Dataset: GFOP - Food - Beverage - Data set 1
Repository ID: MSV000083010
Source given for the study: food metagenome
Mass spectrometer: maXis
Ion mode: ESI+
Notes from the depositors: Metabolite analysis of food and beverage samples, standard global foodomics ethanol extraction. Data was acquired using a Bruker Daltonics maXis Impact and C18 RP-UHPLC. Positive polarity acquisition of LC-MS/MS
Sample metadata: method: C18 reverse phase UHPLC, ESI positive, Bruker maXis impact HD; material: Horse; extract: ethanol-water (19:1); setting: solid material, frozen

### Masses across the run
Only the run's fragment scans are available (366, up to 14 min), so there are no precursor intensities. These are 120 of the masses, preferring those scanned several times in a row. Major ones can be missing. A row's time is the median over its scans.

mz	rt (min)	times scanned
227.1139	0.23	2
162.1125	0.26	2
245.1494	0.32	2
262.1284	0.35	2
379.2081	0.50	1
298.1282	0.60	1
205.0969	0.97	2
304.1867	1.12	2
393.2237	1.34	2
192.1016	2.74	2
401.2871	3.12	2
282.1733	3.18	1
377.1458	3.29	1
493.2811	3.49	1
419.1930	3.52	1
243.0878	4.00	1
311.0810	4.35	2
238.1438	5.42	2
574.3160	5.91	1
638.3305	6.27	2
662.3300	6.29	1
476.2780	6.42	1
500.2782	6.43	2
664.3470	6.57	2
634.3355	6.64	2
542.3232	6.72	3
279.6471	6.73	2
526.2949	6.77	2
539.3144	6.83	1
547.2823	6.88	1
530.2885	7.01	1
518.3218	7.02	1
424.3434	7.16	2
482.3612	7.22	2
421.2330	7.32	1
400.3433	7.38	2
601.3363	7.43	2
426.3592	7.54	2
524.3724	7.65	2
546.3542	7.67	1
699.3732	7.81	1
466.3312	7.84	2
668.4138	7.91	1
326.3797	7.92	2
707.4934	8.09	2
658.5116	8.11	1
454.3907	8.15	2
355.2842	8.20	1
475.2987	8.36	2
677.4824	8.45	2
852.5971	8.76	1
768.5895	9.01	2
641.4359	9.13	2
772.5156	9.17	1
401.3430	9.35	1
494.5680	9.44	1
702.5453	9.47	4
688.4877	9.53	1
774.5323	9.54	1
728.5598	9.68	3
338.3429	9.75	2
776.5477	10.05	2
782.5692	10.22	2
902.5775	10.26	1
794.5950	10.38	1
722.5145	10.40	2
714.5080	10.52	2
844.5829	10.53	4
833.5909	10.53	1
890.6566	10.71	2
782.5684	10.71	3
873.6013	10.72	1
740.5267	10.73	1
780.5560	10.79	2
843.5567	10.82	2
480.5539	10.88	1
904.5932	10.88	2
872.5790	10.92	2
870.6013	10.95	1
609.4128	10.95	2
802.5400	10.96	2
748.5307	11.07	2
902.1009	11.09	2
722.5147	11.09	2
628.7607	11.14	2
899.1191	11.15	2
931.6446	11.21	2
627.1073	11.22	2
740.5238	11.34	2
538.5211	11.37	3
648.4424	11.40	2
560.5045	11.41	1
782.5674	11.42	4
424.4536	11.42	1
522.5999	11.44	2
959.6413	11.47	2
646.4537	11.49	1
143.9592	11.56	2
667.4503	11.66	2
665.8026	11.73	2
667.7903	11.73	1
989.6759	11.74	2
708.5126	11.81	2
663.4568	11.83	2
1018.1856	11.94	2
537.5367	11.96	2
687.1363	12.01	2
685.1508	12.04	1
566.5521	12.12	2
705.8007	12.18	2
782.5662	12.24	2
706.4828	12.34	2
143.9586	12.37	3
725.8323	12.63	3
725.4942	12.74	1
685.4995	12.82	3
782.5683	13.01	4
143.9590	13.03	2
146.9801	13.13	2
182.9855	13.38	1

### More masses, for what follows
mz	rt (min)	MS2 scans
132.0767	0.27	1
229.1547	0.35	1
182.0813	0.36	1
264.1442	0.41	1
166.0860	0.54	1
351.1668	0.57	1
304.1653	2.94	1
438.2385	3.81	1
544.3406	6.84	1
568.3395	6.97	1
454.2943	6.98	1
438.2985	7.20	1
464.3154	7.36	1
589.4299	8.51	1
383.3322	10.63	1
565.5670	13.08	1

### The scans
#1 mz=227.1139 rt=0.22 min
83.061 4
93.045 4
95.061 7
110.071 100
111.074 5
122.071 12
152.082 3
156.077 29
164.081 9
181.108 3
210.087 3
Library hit: Carnosine; C9H14N4O3; [M+H]+; c1ncc(CC(N=C(O)CCN)C(=O)O)[nH]1. (Organic acids and derivatives / Peptidomimetics).
Peak formulas, by exact mass:
210.087: C9H12N3O3+ loss of NH3
181.108: C8H13N4O+ loss of CH2O2
164.081: C8H10N3O+ loss of CH5NO2
156.077: C6H10N3O2+ loss of C3H5NO
152.082: C7H10N3O+ loss of C2H5NO2
122.071: C6H8N3+ loss of C3H7NO3
110.071: C5H8N3+ histidine immonium
95.061: C5H7N2+ loss of C4H8N2O3
93.045: C5H5N2+ loss of C4H10N2O3
83.061: C4H7N2+ loss of C5H8N2O3

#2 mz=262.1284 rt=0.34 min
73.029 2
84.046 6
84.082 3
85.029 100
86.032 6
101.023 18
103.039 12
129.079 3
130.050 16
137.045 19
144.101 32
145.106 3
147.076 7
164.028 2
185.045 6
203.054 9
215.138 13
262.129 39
CAR 4:1;O2, C11H19NO6, [M+H]+; acylcarnitine by its class-specific fragments.
Peak formulas, by exact mass:
262.129: precursor
203.054: C8H11O6+ loss of C3H9N
185.045: C8H9O5+
144.101: C7H14NO2+ loss of C4H6O4
137.045: C4H9O5+ loss of C7H11NO
130.050: C5H8NO3+ loss of C6H12O3
103.039: C4H7O3+ loss of C7H13NO3
101.023: C4H5O3+ loss of C7H15NO3
85.029: C4H5O2+ loss of C7H15NO4
84.046: C4H6NO+ loss of C7H14O5

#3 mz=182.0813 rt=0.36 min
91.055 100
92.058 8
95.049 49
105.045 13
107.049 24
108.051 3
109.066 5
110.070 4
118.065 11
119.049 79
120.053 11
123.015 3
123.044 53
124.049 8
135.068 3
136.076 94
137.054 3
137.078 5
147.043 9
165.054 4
[M+H]+, C9H11NO3, NC(Cc1ccc(O)cc1)C(=O)O, Tyrosine [level 2]. Compound class: Carboxylic acids and derivatives.
Peak formulas, by exact mass:
165.054: C9H9O3+ loss of NH3
147.043: C9H7O2+ loss of H2O + NH3
136.076: C8H10NO+ tyrosine immonium
123.044: C7H7O2+ loss of C2H5NO
119.049: C8H7O+ loss of CH5NO2
118.065: C8H8N+ loss of CH2O2 + H2O
109.066: C7H9O+ loss of C2H3NO2
107.049: C7H7O+ hydroxybenzyl
95.049: C6H7O+ loss of C3H5NO2
91.055: C7H7+ benzyl/tropylium

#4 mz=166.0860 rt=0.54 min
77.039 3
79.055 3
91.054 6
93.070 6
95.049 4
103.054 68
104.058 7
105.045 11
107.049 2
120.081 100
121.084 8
Level 2: Phenylalanine | C9H11NO2 | [M+H]+ | NC(Cc1ccccc1)C(=O)O. Class: Organic acids and derivatives / Carboxylic acids and derivatives.
Peak formulas, by exact mass:
120.081: C8H10N+ phenylalanine immonium
103.054: C8H7+ loss of CH5NO2
95.049: C6H7O+ loss of C3H5NO
93.070: C7H9+ loss of C2H3NO2
91.054: C7H7+ benzyl/tropylium
79.055: C6H7+ loss of C3H5NO2

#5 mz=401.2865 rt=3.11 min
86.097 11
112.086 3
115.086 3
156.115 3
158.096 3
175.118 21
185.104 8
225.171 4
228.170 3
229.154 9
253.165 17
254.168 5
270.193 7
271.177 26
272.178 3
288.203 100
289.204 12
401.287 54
[M+H]+ of C18H36N6O4; probably leucylisoleucylarginine, CCC(C)C(NC(=O)C(N)CC(C)C)C(=O)NC(CCCN=C(N)N)C(=O)O or a near isomer. Class: Polypeptides.
Peak formulas, by exact mass:
401.287: precursor
288.203: C12H26N5O3+ loss of C6H11NO
271.177: C12H23N4O3+ loss of C6H14N2O
270.193: C12H24N5O2+ loss of C6H13NO2
253.165: C12H21N4O2+ loss of C6H16N2O2
229.154: C11H21N2O3+ loss of C7H16N4O
225.171: C11H21N4O+ loss of C7H16N2O3
185.104: C7H13N4O2+
175.118: C6H15N4O2+
86.097: C5H12N+

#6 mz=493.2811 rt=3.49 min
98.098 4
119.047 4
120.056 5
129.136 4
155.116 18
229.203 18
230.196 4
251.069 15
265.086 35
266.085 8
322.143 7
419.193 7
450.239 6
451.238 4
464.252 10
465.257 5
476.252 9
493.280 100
[M+H]+ of C28H36N4O4; a weak lead is O=C1C2c3cc(ccc3OC2c2ccc(O)cc2)C2CC(O)=NCCCN1CCCCNCCCN2 or something close to it.
Ranked candidates for C28H36N4O4 [M+H]+:
O=C1C2c3cc(ccc3OC2c2ccc(O)cc2)C2CC(O)=NCCCN1CCCCNCCCN2 (0.35)
O=C1CC2NCCCNCCCCN(CCCN1)C(=O)C=Cc1ccc(O)c(c1)Oc1ccc2cc1 (0.12)
O=C1CC2NCCCNCCCCN(CCCN1)C(=O)C1c3c(cccc32)OC1c1ccc(O)cc1 (0.11)
O=C1CC2NCCCCNCCCN(CCCN1)C(=O)C1c3cc2ccc3OC1c1ccc(O)cc1 (0.06)
none of these (0.36)
Peak formulas, by exact mass:
493.280: precursor
476.252: C28H34N3O4+ loss of NH3
464.252: C27H34N3O4+ loss of CH3N
451.238: C25H31N4O4+ loss of C3H6
450.239: C26H32N3O4+ loss of C2H5N
322.143: C20H20NO3+ loss of C8H17N3O
265.086: C17H13O3+
229.203: C11H25N4O+
120.056: C6H6N3+

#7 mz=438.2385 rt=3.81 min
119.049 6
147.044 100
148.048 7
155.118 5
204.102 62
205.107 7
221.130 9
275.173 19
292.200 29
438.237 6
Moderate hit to Dicoumaroyl Spermidine, O=C(C=Cc1ccc(O)cc1)NCCCCNCCCNC(=O)C=Cc1ccc(O)cc1; C25H31N3O4 as [M+H]+. The formula is firmer than the structure. Belongs to Benzenoids / Benzene and substituted derivatives.
Peak formulas, by exact mass:
438.237: precursor
292.200: C16H26N3O2+ loss of C9H6O2
275.173: C16H23N2O2+ loss of C9H9NO2
221.130: C12H17N2O2+
204.102: C12H14NO2+
147.044: C9H7O2+
119.049: C8H7O+

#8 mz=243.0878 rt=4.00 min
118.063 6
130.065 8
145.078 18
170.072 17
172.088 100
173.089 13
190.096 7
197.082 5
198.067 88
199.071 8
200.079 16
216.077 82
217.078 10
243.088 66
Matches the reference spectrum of lumichrome. Formula C12H10N4O2, ion [M+H]+, structure O=c1[nH]c(=O)c2nc3cc(C)c(C)cc3nc2[nH]1. Class: Organoheterocyclic compounds > Pteridines and derivatives.
Peak formulas, by exact mass:
243.088: precursor
216.077: C11H10N3O2+ loss of HCN
198.067: C11H8N3O+ loss of CH3NO
197.082: C11H9N4+ loss of CH2O2
172.088: C10H10N3+ loss of C2HNO2
170.072: C10H8N3+ loss of C2H3NO2
145.078: C9H9N2+ loss of C3H2N2O2
130.065: C9H8N+ loss of C3H3N3O2

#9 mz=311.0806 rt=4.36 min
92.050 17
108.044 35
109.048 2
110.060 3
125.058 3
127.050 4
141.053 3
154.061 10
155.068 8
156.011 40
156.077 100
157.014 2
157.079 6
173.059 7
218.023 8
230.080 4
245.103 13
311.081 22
Likely Sulfadimethoxine, COc1cc(NS(=O)(=O)c2ccc(N)cc2)nc(OC)n1 (C12H14N4O4S, [M+H]+). Class: Benzene and substituted derivatives.
Ranked candidates for C12H14N4O4S [M+H]+:
Sulfadimethoxine, COc1cc(NS(=O)(=O)c2ccc(N)cc2)nc(OC)n1 (0.79)
sulphamoprine, COc1cc(OC)nc(NS(=O)(=O)c2ccc(N)cc2)n1 (0.09)
Sulfadoxine, COc1ncnc(NS(=O)(=O)c2ccc(N)cc2)c1OC (0.05)
none of these (0.07)
Peak formulas, by exact mass:
311.081: precursor
245.103: C12H13N4O2+ loss of H2O2S
218.023: C6H8N3O4S+ loss of C6H7N
156.077: C6H10N3O2+ loss of C6H5NO2S
156.011: C6H6NO2S+ loss of C6H9N3O2
154.061: C6H8N3O2+ loss of C6H7NO2S
108.044: C6H6NO+
92.050: C6H6N+

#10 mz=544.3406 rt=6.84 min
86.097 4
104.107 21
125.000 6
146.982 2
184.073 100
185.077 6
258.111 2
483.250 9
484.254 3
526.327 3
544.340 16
Probably LPC 20:4, C28H50NO7P, as [M+H]+.
Peak formulas, by exact mass:
544.340: precursor
125.000: C2H6O4P+
104.107: C5H14NO+

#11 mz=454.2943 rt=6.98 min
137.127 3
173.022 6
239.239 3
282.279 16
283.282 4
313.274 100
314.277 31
Fragments are those of a lysophosphatidylethanolamine. Mass fits LPE 16:0, C21H44NO7P, as [M+H]+.
Peak formulas, by exact mass:
313.274: C19H37O3+ loss of C2H8NO4P
282.279: C18H36NO+ loss of C3H9O6P
173.022: C3H10O6P+

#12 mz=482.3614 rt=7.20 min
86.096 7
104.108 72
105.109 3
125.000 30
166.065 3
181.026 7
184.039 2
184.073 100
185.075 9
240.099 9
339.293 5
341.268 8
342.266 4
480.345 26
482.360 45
Probably LPC O-16:0, C24H52NO6P, as [M+H]+.
Peak formulas, by exact mass:
482.360: precursor
339.293: C21H39O3+
240.099: C8H19NO5P+
181.026: C5H10O5P+
125.000: C2H6O4P+
104.108: C5H14NO+
86.096: C5H12N+

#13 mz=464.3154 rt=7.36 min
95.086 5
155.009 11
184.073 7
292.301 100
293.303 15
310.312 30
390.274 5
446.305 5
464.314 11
C23H46NO6P, seen as [M+H]+: LPE O-18:2. The chain is known only by its carbons and double bonds. Compound class: ether lysophosphatidylethanolamine.
Peak formulas, by exact mass:
464.314: precursor
446.305: C23H45NO5P+ loss of H2O
390.274: C20H41NO4P+ loss of C3H6O2
310.312: C20H40NO+ loss of C3H7O5P
292.301: C20H38N+ loss of C3H9O6P
155.009: C3H8O5P+

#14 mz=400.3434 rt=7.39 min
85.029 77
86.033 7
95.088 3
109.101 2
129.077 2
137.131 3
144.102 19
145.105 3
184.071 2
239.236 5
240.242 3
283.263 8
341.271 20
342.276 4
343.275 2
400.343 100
acylcarnitine; CAR 16:0; C23H45NO4; [M+H]+.
Peak formulas, by exact mass:
400.343: precursor
341.271: C20H37O4+ loss of C3H9N
283.263: C18H35O2+ loss of C5H11NO2
239.236: C16H31O+ loss of C7H15NO3
144.102: C7H14NO2+
85.029: C4H5O2+

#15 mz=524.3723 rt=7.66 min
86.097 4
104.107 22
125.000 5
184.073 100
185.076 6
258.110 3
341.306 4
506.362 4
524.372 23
Lipid: LPC 18:0 (C26H54NO7P, [M+H]+).
Peak formulas, by exact mass:
524.372: precursor
506.362: C26H53NO6P+ loss of H2O
341.306: C21H41O3+ loss of C5H14NO4P
125.000: C2H6O4P+
104.107: C5H14NO+

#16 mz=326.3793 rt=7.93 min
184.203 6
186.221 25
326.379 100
[M]+ of C22H48N; probably Didecyl-dimethylammonium, CCCCCCCCCC[N+](C)(C)CCCCCCCCCC or a near isomer. Class: Organonitrogen compounds. A better scan would help confirm this.
Peak formulas, by exact mass:
326.379: precursor
186.221: C12H28N+ loss of C10H20

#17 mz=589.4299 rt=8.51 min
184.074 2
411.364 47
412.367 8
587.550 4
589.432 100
[M+Na]+ of C30H62O9; a weak lead is CCCCCCCCCCCCCCOCCOCCOCCOCCOCCOCCOCCOCCO or something close to it. Another ion of the same compound would help confirm this.

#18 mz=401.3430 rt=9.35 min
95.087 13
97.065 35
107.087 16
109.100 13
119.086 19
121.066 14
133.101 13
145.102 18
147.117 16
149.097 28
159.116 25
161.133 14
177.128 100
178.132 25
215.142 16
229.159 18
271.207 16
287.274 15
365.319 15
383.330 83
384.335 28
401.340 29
[M+H]+ of C27H44O2; probably 7-alpha-hydroxy-4-cholesten-3-one, CC(C)CCCC(C)C1CCC2C3C(O)CC4=CC(=O)CCC4(C)C3CCC12C or a near isomer. Class: Steroids and steroid derivatives.
Ranked candidates for C27H44O2 [M+H]+:
7-alpha-hydroxy-4-cholesten-3-one, CC(C)CCCC(C)C1CCC2C3C(O)CC4=CC(=O)CCC4(C)C3CCC12C (0.49)
CC(C)CCCC(C)C1CC(O)C2C3CC=C4CC(=O)CCC4(C)C3CCC12C (0.07)
CC(C)CCCC(C)C1CCC2C3CCC4=CC(=O)CCC4(C)C3C(O)CC12C (0.05)
CC(C)CCCC(C)C1CCC2C3CC(O)C4=CC(=O)CCC4(C)C3CCC12C (0.05)
alfacalcidol, C=C1C(=CC=C2CCCC3(C)C2CCC3C(C)CCCC(C)C)CC(O)CC1O (0.04)
none of these (0.30)
Peak formulas, by exact mass:
401.340: precursor
383.330: C27H43O+ loss of H2O
365.319: C27H41+ loss of 2 H2O
287.274: C21H35+ loss of C6H10O2
271.207: C19H27O+ loss of C8H18O
229.159: C16H21O+ loss of C11H24O
215.142: C15H19O+ loss of C12H26O
177.128: C12H17O+
161.133: C12H17+
159.116: C12H15+
149.097: C10H13O+
147.117: C11H15+
145.102: C11H13+
133.101: C10H13+
121.066: C8H9O+
119.086: C9H11+
107.087: C8H11+
97.065: C6H9O+
95.087: C7H11+

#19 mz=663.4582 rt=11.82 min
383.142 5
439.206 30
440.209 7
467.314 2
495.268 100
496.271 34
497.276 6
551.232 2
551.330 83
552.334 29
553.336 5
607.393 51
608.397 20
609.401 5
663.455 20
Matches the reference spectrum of Tris(2,4-di-tert-butylphenyl)phosphate. Formula C42H63O4P, ion [M+H]+, structure CC(C)(C)c1ccc(OP(=O)(Oc2ccc(C(C)(C)C)cc2C(C)(C)C)Oc2ccc(C(C)(C)C)cc2C(C)(C)C)c(C(C)(C)C)c1. Class: Organic phosphoric acids and derivatives.
Peak formulas, by exact mass:
663.455: precursor
607.393: C38H56O4P+ loss of C4H8
551.330: C34H48O4P+ loss of C8H16
495.268: C30H40O4P+ loss of C12H24
439.206: C26H32O4P+
383.142: C22H24O4P+

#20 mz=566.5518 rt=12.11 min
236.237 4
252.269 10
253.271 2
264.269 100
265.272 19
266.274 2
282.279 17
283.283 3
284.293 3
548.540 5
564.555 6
[M+H]+ of Cer 18:1;O2/18:0, C36H71NO3 (rule-based lipid annotation).
Peak formulas, by exact mass:
548.540: C36H70NO2+ loss of H2O
282.279: C18H36NO+
264.269: C18H34N+
252.269: C17H34N+

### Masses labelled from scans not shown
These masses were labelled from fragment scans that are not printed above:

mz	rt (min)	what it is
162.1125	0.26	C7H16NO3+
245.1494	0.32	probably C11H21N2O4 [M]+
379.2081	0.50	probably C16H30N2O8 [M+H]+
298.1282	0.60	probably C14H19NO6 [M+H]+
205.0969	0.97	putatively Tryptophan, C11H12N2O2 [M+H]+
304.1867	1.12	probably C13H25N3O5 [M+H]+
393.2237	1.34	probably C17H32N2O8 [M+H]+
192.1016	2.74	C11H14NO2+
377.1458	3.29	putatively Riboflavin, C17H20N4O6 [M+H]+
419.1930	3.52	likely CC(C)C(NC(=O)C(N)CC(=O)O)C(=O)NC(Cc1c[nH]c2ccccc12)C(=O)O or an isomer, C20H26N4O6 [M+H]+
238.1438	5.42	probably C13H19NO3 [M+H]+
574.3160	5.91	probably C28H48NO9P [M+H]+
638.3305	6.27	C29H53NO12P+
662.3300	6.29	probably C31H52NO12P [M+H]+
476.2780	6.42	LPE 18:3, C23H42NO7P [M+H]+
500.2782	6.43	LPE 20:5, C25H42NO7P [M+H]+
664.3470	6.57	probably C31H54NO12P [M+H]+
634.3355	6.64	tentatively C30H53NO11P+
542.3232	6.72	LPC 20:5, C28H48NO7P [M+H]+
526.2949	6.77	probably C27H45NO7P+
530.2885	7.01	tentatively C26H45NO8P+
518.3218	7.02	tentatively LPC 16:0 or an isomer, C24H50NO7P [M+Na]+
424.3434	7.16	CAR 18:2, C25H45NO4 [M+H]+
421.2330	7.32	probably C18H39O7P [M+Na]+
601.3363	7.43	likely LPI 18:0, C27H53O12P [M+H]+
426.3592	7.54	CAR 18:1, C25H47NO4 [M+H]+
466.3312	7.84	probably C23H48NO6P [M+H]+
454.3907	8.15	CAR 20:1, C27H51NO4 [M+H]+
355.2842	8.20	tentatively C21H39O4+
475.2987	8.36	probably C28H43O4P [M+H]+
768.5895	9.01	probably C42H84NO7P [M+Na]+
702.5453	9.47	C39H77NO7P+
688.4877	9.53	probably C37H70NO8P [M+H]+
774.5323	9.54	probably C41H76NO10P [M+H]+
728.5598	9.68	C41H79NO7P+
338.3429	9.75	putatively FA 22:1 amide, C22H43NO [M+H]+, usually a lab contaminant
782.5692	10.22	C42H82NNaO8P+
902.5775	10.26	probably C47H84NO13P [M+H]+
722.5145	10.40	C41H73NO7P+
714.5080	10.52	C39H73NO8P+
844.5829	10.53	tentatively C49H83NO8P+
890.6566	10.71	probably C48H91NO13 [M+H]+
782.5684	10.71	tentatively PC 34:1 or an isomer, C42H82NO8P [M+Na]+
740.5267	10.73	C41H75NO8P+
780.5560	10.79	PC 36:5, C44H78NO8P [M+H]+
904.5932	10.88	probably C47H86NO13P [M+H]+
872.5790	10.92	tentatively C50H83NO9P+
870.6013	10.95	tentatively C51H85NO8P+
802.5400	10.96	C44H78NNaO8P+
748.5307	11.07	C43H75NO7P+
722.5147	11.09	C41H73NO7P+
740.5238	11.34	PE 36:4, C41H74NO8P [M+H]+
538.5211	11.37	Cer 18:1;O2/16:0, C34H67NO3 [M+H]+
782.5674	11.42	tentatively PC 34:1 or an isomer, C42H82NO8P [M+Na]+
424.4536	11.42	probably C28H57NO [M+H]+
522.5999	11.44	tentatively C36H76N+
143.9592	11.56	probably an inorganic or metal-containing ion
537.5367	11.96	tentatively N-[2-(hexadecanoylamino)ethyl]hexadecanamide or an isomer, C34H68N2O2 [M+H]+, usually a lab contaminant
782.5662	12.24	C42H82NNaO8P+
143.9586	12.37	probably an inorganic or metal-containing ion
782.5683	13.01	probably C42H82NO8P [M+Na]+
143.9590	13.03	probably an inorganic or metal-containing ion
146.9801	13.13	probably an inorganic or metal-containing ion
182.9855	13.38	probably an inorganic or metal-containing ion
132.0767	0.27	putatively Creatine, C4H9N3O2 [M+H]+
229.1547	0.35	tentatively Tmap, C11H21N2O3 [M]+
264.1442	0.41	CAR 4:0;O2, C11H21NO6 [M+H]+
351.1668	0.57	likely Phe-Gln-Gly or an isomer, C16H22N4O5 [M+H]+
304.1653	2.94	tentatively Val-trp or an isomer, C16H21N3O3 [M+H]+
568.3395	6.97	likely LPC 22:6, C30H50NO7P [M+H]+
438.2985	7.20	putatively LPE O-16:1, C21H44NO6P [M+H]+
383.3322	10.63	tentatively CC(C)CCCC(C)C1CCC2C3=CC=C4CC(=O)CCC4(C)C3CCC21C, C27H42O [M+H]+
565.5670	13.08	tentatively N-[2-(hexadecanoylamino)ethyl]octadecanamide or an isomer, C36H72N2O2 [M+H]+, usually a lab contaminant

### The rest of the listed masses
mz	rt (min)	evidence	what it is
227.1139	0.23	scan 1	putatively Carnosine, C9H14N4O3 [M+H]+
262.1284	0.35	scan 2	CAR 4:1;O2, C11H19NO6 [M+H]+
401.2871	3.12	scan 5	likely leucylisoleucylarginine or an isomer, C18H36N6O4 [M+H]+
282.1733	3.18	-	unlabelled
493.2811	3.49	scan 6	tentatively O=C1C2c3cc(ccc3OC2c2ccc(O)cc2)C2CC(O)=NCCCN1CCCCNCCCN2 or an isomer, C28H36N4O4 [M+H]+
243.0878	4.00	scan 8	putatively lumichrome, C12H10N4O2 [M+H]+
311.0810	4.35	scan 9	likely Sulfadimethoxine, C12H14N4O4S [M+H]+, often an added standard
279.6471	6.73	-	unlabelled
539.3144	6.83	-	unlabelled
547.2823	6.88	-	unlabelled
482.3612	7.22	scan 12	likely LPC O-16:0, C24H52NO6P [M+H]+
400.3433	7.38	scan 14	CAR 16:0, C23H45NO4 [M+H]+
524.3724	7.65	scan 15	LPC 18:0, C26H54NO7P [M+H]+
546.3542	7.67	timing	probably [M+Na]+ of the molecule that gives 524.3724 (LPC 18:0)
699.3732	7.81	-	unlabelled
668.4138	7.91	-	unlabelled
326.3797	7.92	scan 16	likely Didecyl-dimethylammonium or an isomer, C22H48N [M]+, usually a lab contaminant
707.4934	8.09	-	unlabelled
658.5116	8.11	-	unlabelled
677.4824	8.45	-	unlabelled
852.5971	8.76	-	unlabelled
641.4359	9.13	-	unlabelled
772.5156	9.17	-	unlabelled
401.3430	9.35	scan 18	likely 7-alpha-hydroxy-4-cholesten-3-one or an isomer, C27H44O2 [M+H]+
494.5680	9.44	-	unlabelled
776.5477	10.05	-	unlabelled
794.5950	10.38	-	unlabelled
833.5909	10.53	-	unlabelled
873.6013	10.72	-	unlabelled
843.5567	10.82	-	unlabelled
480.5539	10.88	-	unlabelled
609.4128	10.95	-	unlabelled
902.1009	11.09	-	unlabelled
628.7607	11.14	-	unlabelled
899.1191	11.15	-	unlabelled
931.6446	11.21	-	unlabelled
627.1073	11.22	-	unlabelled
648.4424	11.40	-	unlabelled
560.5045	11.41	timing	probably [M+Na]+ of the molecule that gives 538.5211 (Cer 18:1;O2/16:0)
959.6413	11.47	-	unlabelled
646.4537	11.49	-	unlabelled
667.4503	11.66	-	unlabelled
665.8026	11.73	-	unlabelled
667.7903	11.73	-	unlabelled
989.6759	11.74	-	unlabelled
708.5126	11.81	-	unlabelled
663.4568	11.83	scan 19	putatively Tris(2,4-di-tert-butylphenyl)phosphate, C42H63O4P [M+H]+, usually a lab contaminant
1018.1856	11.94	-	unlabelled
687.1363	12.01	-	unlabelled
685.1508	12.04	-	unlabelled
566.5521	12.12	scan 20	Cer 18:1;O2/18:0, C36H71NO3 [M+H]+
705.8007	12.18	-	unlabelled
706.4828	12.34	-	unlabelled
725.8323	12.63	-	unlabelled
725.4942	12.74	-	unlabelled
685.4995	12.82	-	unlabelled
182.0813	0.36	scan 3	putatively Tyrosine, C9H11NO3 [M+H]+
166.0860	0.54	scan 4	putatively Phenylalanine, C9H11NO2 [M+H]+
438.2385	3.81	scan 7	tentatively Dicoumaroyl Spermidine or an isomer, C25H31N3O4 [M+H]+
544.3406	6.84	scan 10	likely LPC 20:4, C28H50NO7P [M+H]+
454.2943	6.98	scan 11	LPE 16:0, C21H44NO7P [M+H]+
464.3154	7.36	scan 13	putatively LPE O-18:2, C23H46NO6P [M+H]+
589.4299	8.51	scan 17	tentatively CCCCCCCCCCCCCCOCCOCCOCCOCCOCCOCCOCCOCCO or an isomer, C30H62O9 [M+Na]+, usually a lab contaminant

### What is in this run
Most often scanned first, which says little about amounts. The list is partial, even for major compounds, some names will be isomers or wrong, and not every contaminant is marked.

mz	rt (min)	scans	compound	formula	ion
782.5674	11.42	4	tentatively PC 34:1 or an isomer	C42H82NO8P	[M+Na]+
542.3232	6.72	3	LPC 20:5	C28H48NO7P	[M+H]+
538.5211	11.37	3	Cer 18:1;O2/16:0	C34H67NO3	[M+H]+
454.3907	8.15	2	CAR 20:1	C27H51NO4	[M+H]+
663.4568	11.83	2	putatively Tris(2,4-di-tert-butylphenyl)phosphate, usually a lab contaminant	C42H63O4P	[M+H]+
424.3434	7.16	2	CAR 18:2	C25H45NO4	[M+H]+
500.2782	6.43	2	LPE 20:5	C25H42NO7P	[M+H]+
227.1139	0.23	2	putatively Carnosine	C9H14N4O3	[M+H]+
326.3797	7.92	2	likely Didecyl-dimethylammonium or an isomer, usually a lab contaminant	C22H48N	[M]+
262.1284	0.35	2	CAR 4:1;O2	C11H19NO6	[M+H]+
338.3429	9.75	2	putatively FA 22:1 amide, usually a lab contaminant	C22H43NO	[M+H]+
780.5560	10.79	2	PC 36:5	C44H78NO8P	[M+H]+
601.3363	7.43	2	likely LPI 18:0	C27H53O12P	[M+H]+
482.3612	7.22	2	likely LPC O-16:0	C24H52NO6P	[M+H]+
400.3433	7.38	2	CAR 16:0	C23H45NO4	[M+H]+
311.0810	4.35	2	likely Sulfadimethoxine, often an added standard	C12H14N4O4S	[M+H]+
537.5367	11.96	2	tentatively N-[2-(hexadecanoylamino)ethyl]hexadecanamide or an isomer, usually a lab contaminant	C34H68N2O2	[M+H]+
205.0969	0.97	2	putatively Tryptophan	C11H12N2O2	[M+H]+
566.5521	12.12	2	Cer 18:1;O2/18:0	C36H71NO3	[M+H]+
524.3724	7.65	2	LPC 18:0	C26H54NO7P	[M+H]+
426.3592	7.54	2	CAR 18:1	C25H47NO4	[M+H]+
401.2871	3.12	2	likely leucylisoleucylarginine or an isomer	C18H36N6O4	[M+H]+
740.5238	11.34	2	PE 36:4	C41H74NO8P	[M+H]+
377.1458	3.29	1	putatively Riboflavin	C17H20N4O6	[M+H]+
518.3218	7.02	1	tentatively LPC 16:0 or an isomer	C24H50NO7P	[M+Na]+
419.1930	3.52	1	likely CC(C)C(NC(=O)C(N)CC(=O)O)C(=O)NC(Cc1c[nH]c2ccccc12)C(=O)O or an isomer	C20H26N4O6	[M+H]+
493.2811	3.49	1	tentatively O=C1C2c3cc(ccc3OC2c2ccc(O)cc2)C2CC(O)=NCCCN1CCCCNCCCN2 or an isomer	C28H36N4O4	[M+H]+
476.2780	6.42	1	LPE 18:3	C23H42NO7P	[M+H]+
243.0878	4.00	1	putatively lumichrome	C12H10N4O2	[M+H]+
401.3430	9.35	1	likely 7-alpha-hydroxy-4-cholesten-3-one or an isomer	C27H44O2	[M+H]+
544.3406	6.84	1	likely LPC 20:4	C28H50NO7P	[M+H]+
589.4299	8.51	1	tentatively CCCCCCCCCCCCCCOCCOCCOCCOCCOCCOCCOCCOCCO or an isomer, usually a lab contaminant	C30H62O9	[M+Na]+
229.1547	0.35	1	tentatively Tmap	C11H21N2O3	[M]+
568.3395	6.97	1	likely LPC 22:6	C30H50NO7P	[M+H]+
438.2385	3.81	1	tentatively Dicoumaroyl Spermidine or an isomer	C25H31N3O4	[M+H]+
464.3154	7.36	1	putatively LPE O-18:2	C23H46NO6P	[M+H]+
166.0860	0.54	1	putatively Phenylalanine	C9H11NO2	[M+H]+
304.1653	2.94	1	tentatively Val-trp or an isomer	C16H21N3O3	[M+H]+
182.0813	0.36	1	putatively Tyrosine	C9H11NO3	[M+H]+
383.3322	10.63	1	tentatively CC(C)CCCC(C)C1CCC2C3=CC=C4CC(=O)CCC4(C)C3CCC21C	C27H42O	[M+H]+
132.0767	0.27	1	putatively Creatine	C4H9N3O2	[M+H]+
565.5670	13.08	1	tentatively N-[2-(hexadecanoylamino)ethyl]octadecanamide or an isomer, usually a lab contaminant	C36H72N2O2	[M+H]+
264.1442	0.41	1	CAR 4:0;O2	C11H21NO6	[M+H]+
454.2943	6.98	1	LPE 16:0	C21H44NO7P	[M+H]+
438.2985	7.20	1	putatively LPE O-16:1	C21H44NO6P	[M+H]+
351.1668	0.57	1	likely Phe-Gln-Gly or an isomer	C16H22N4O5	[M+H]+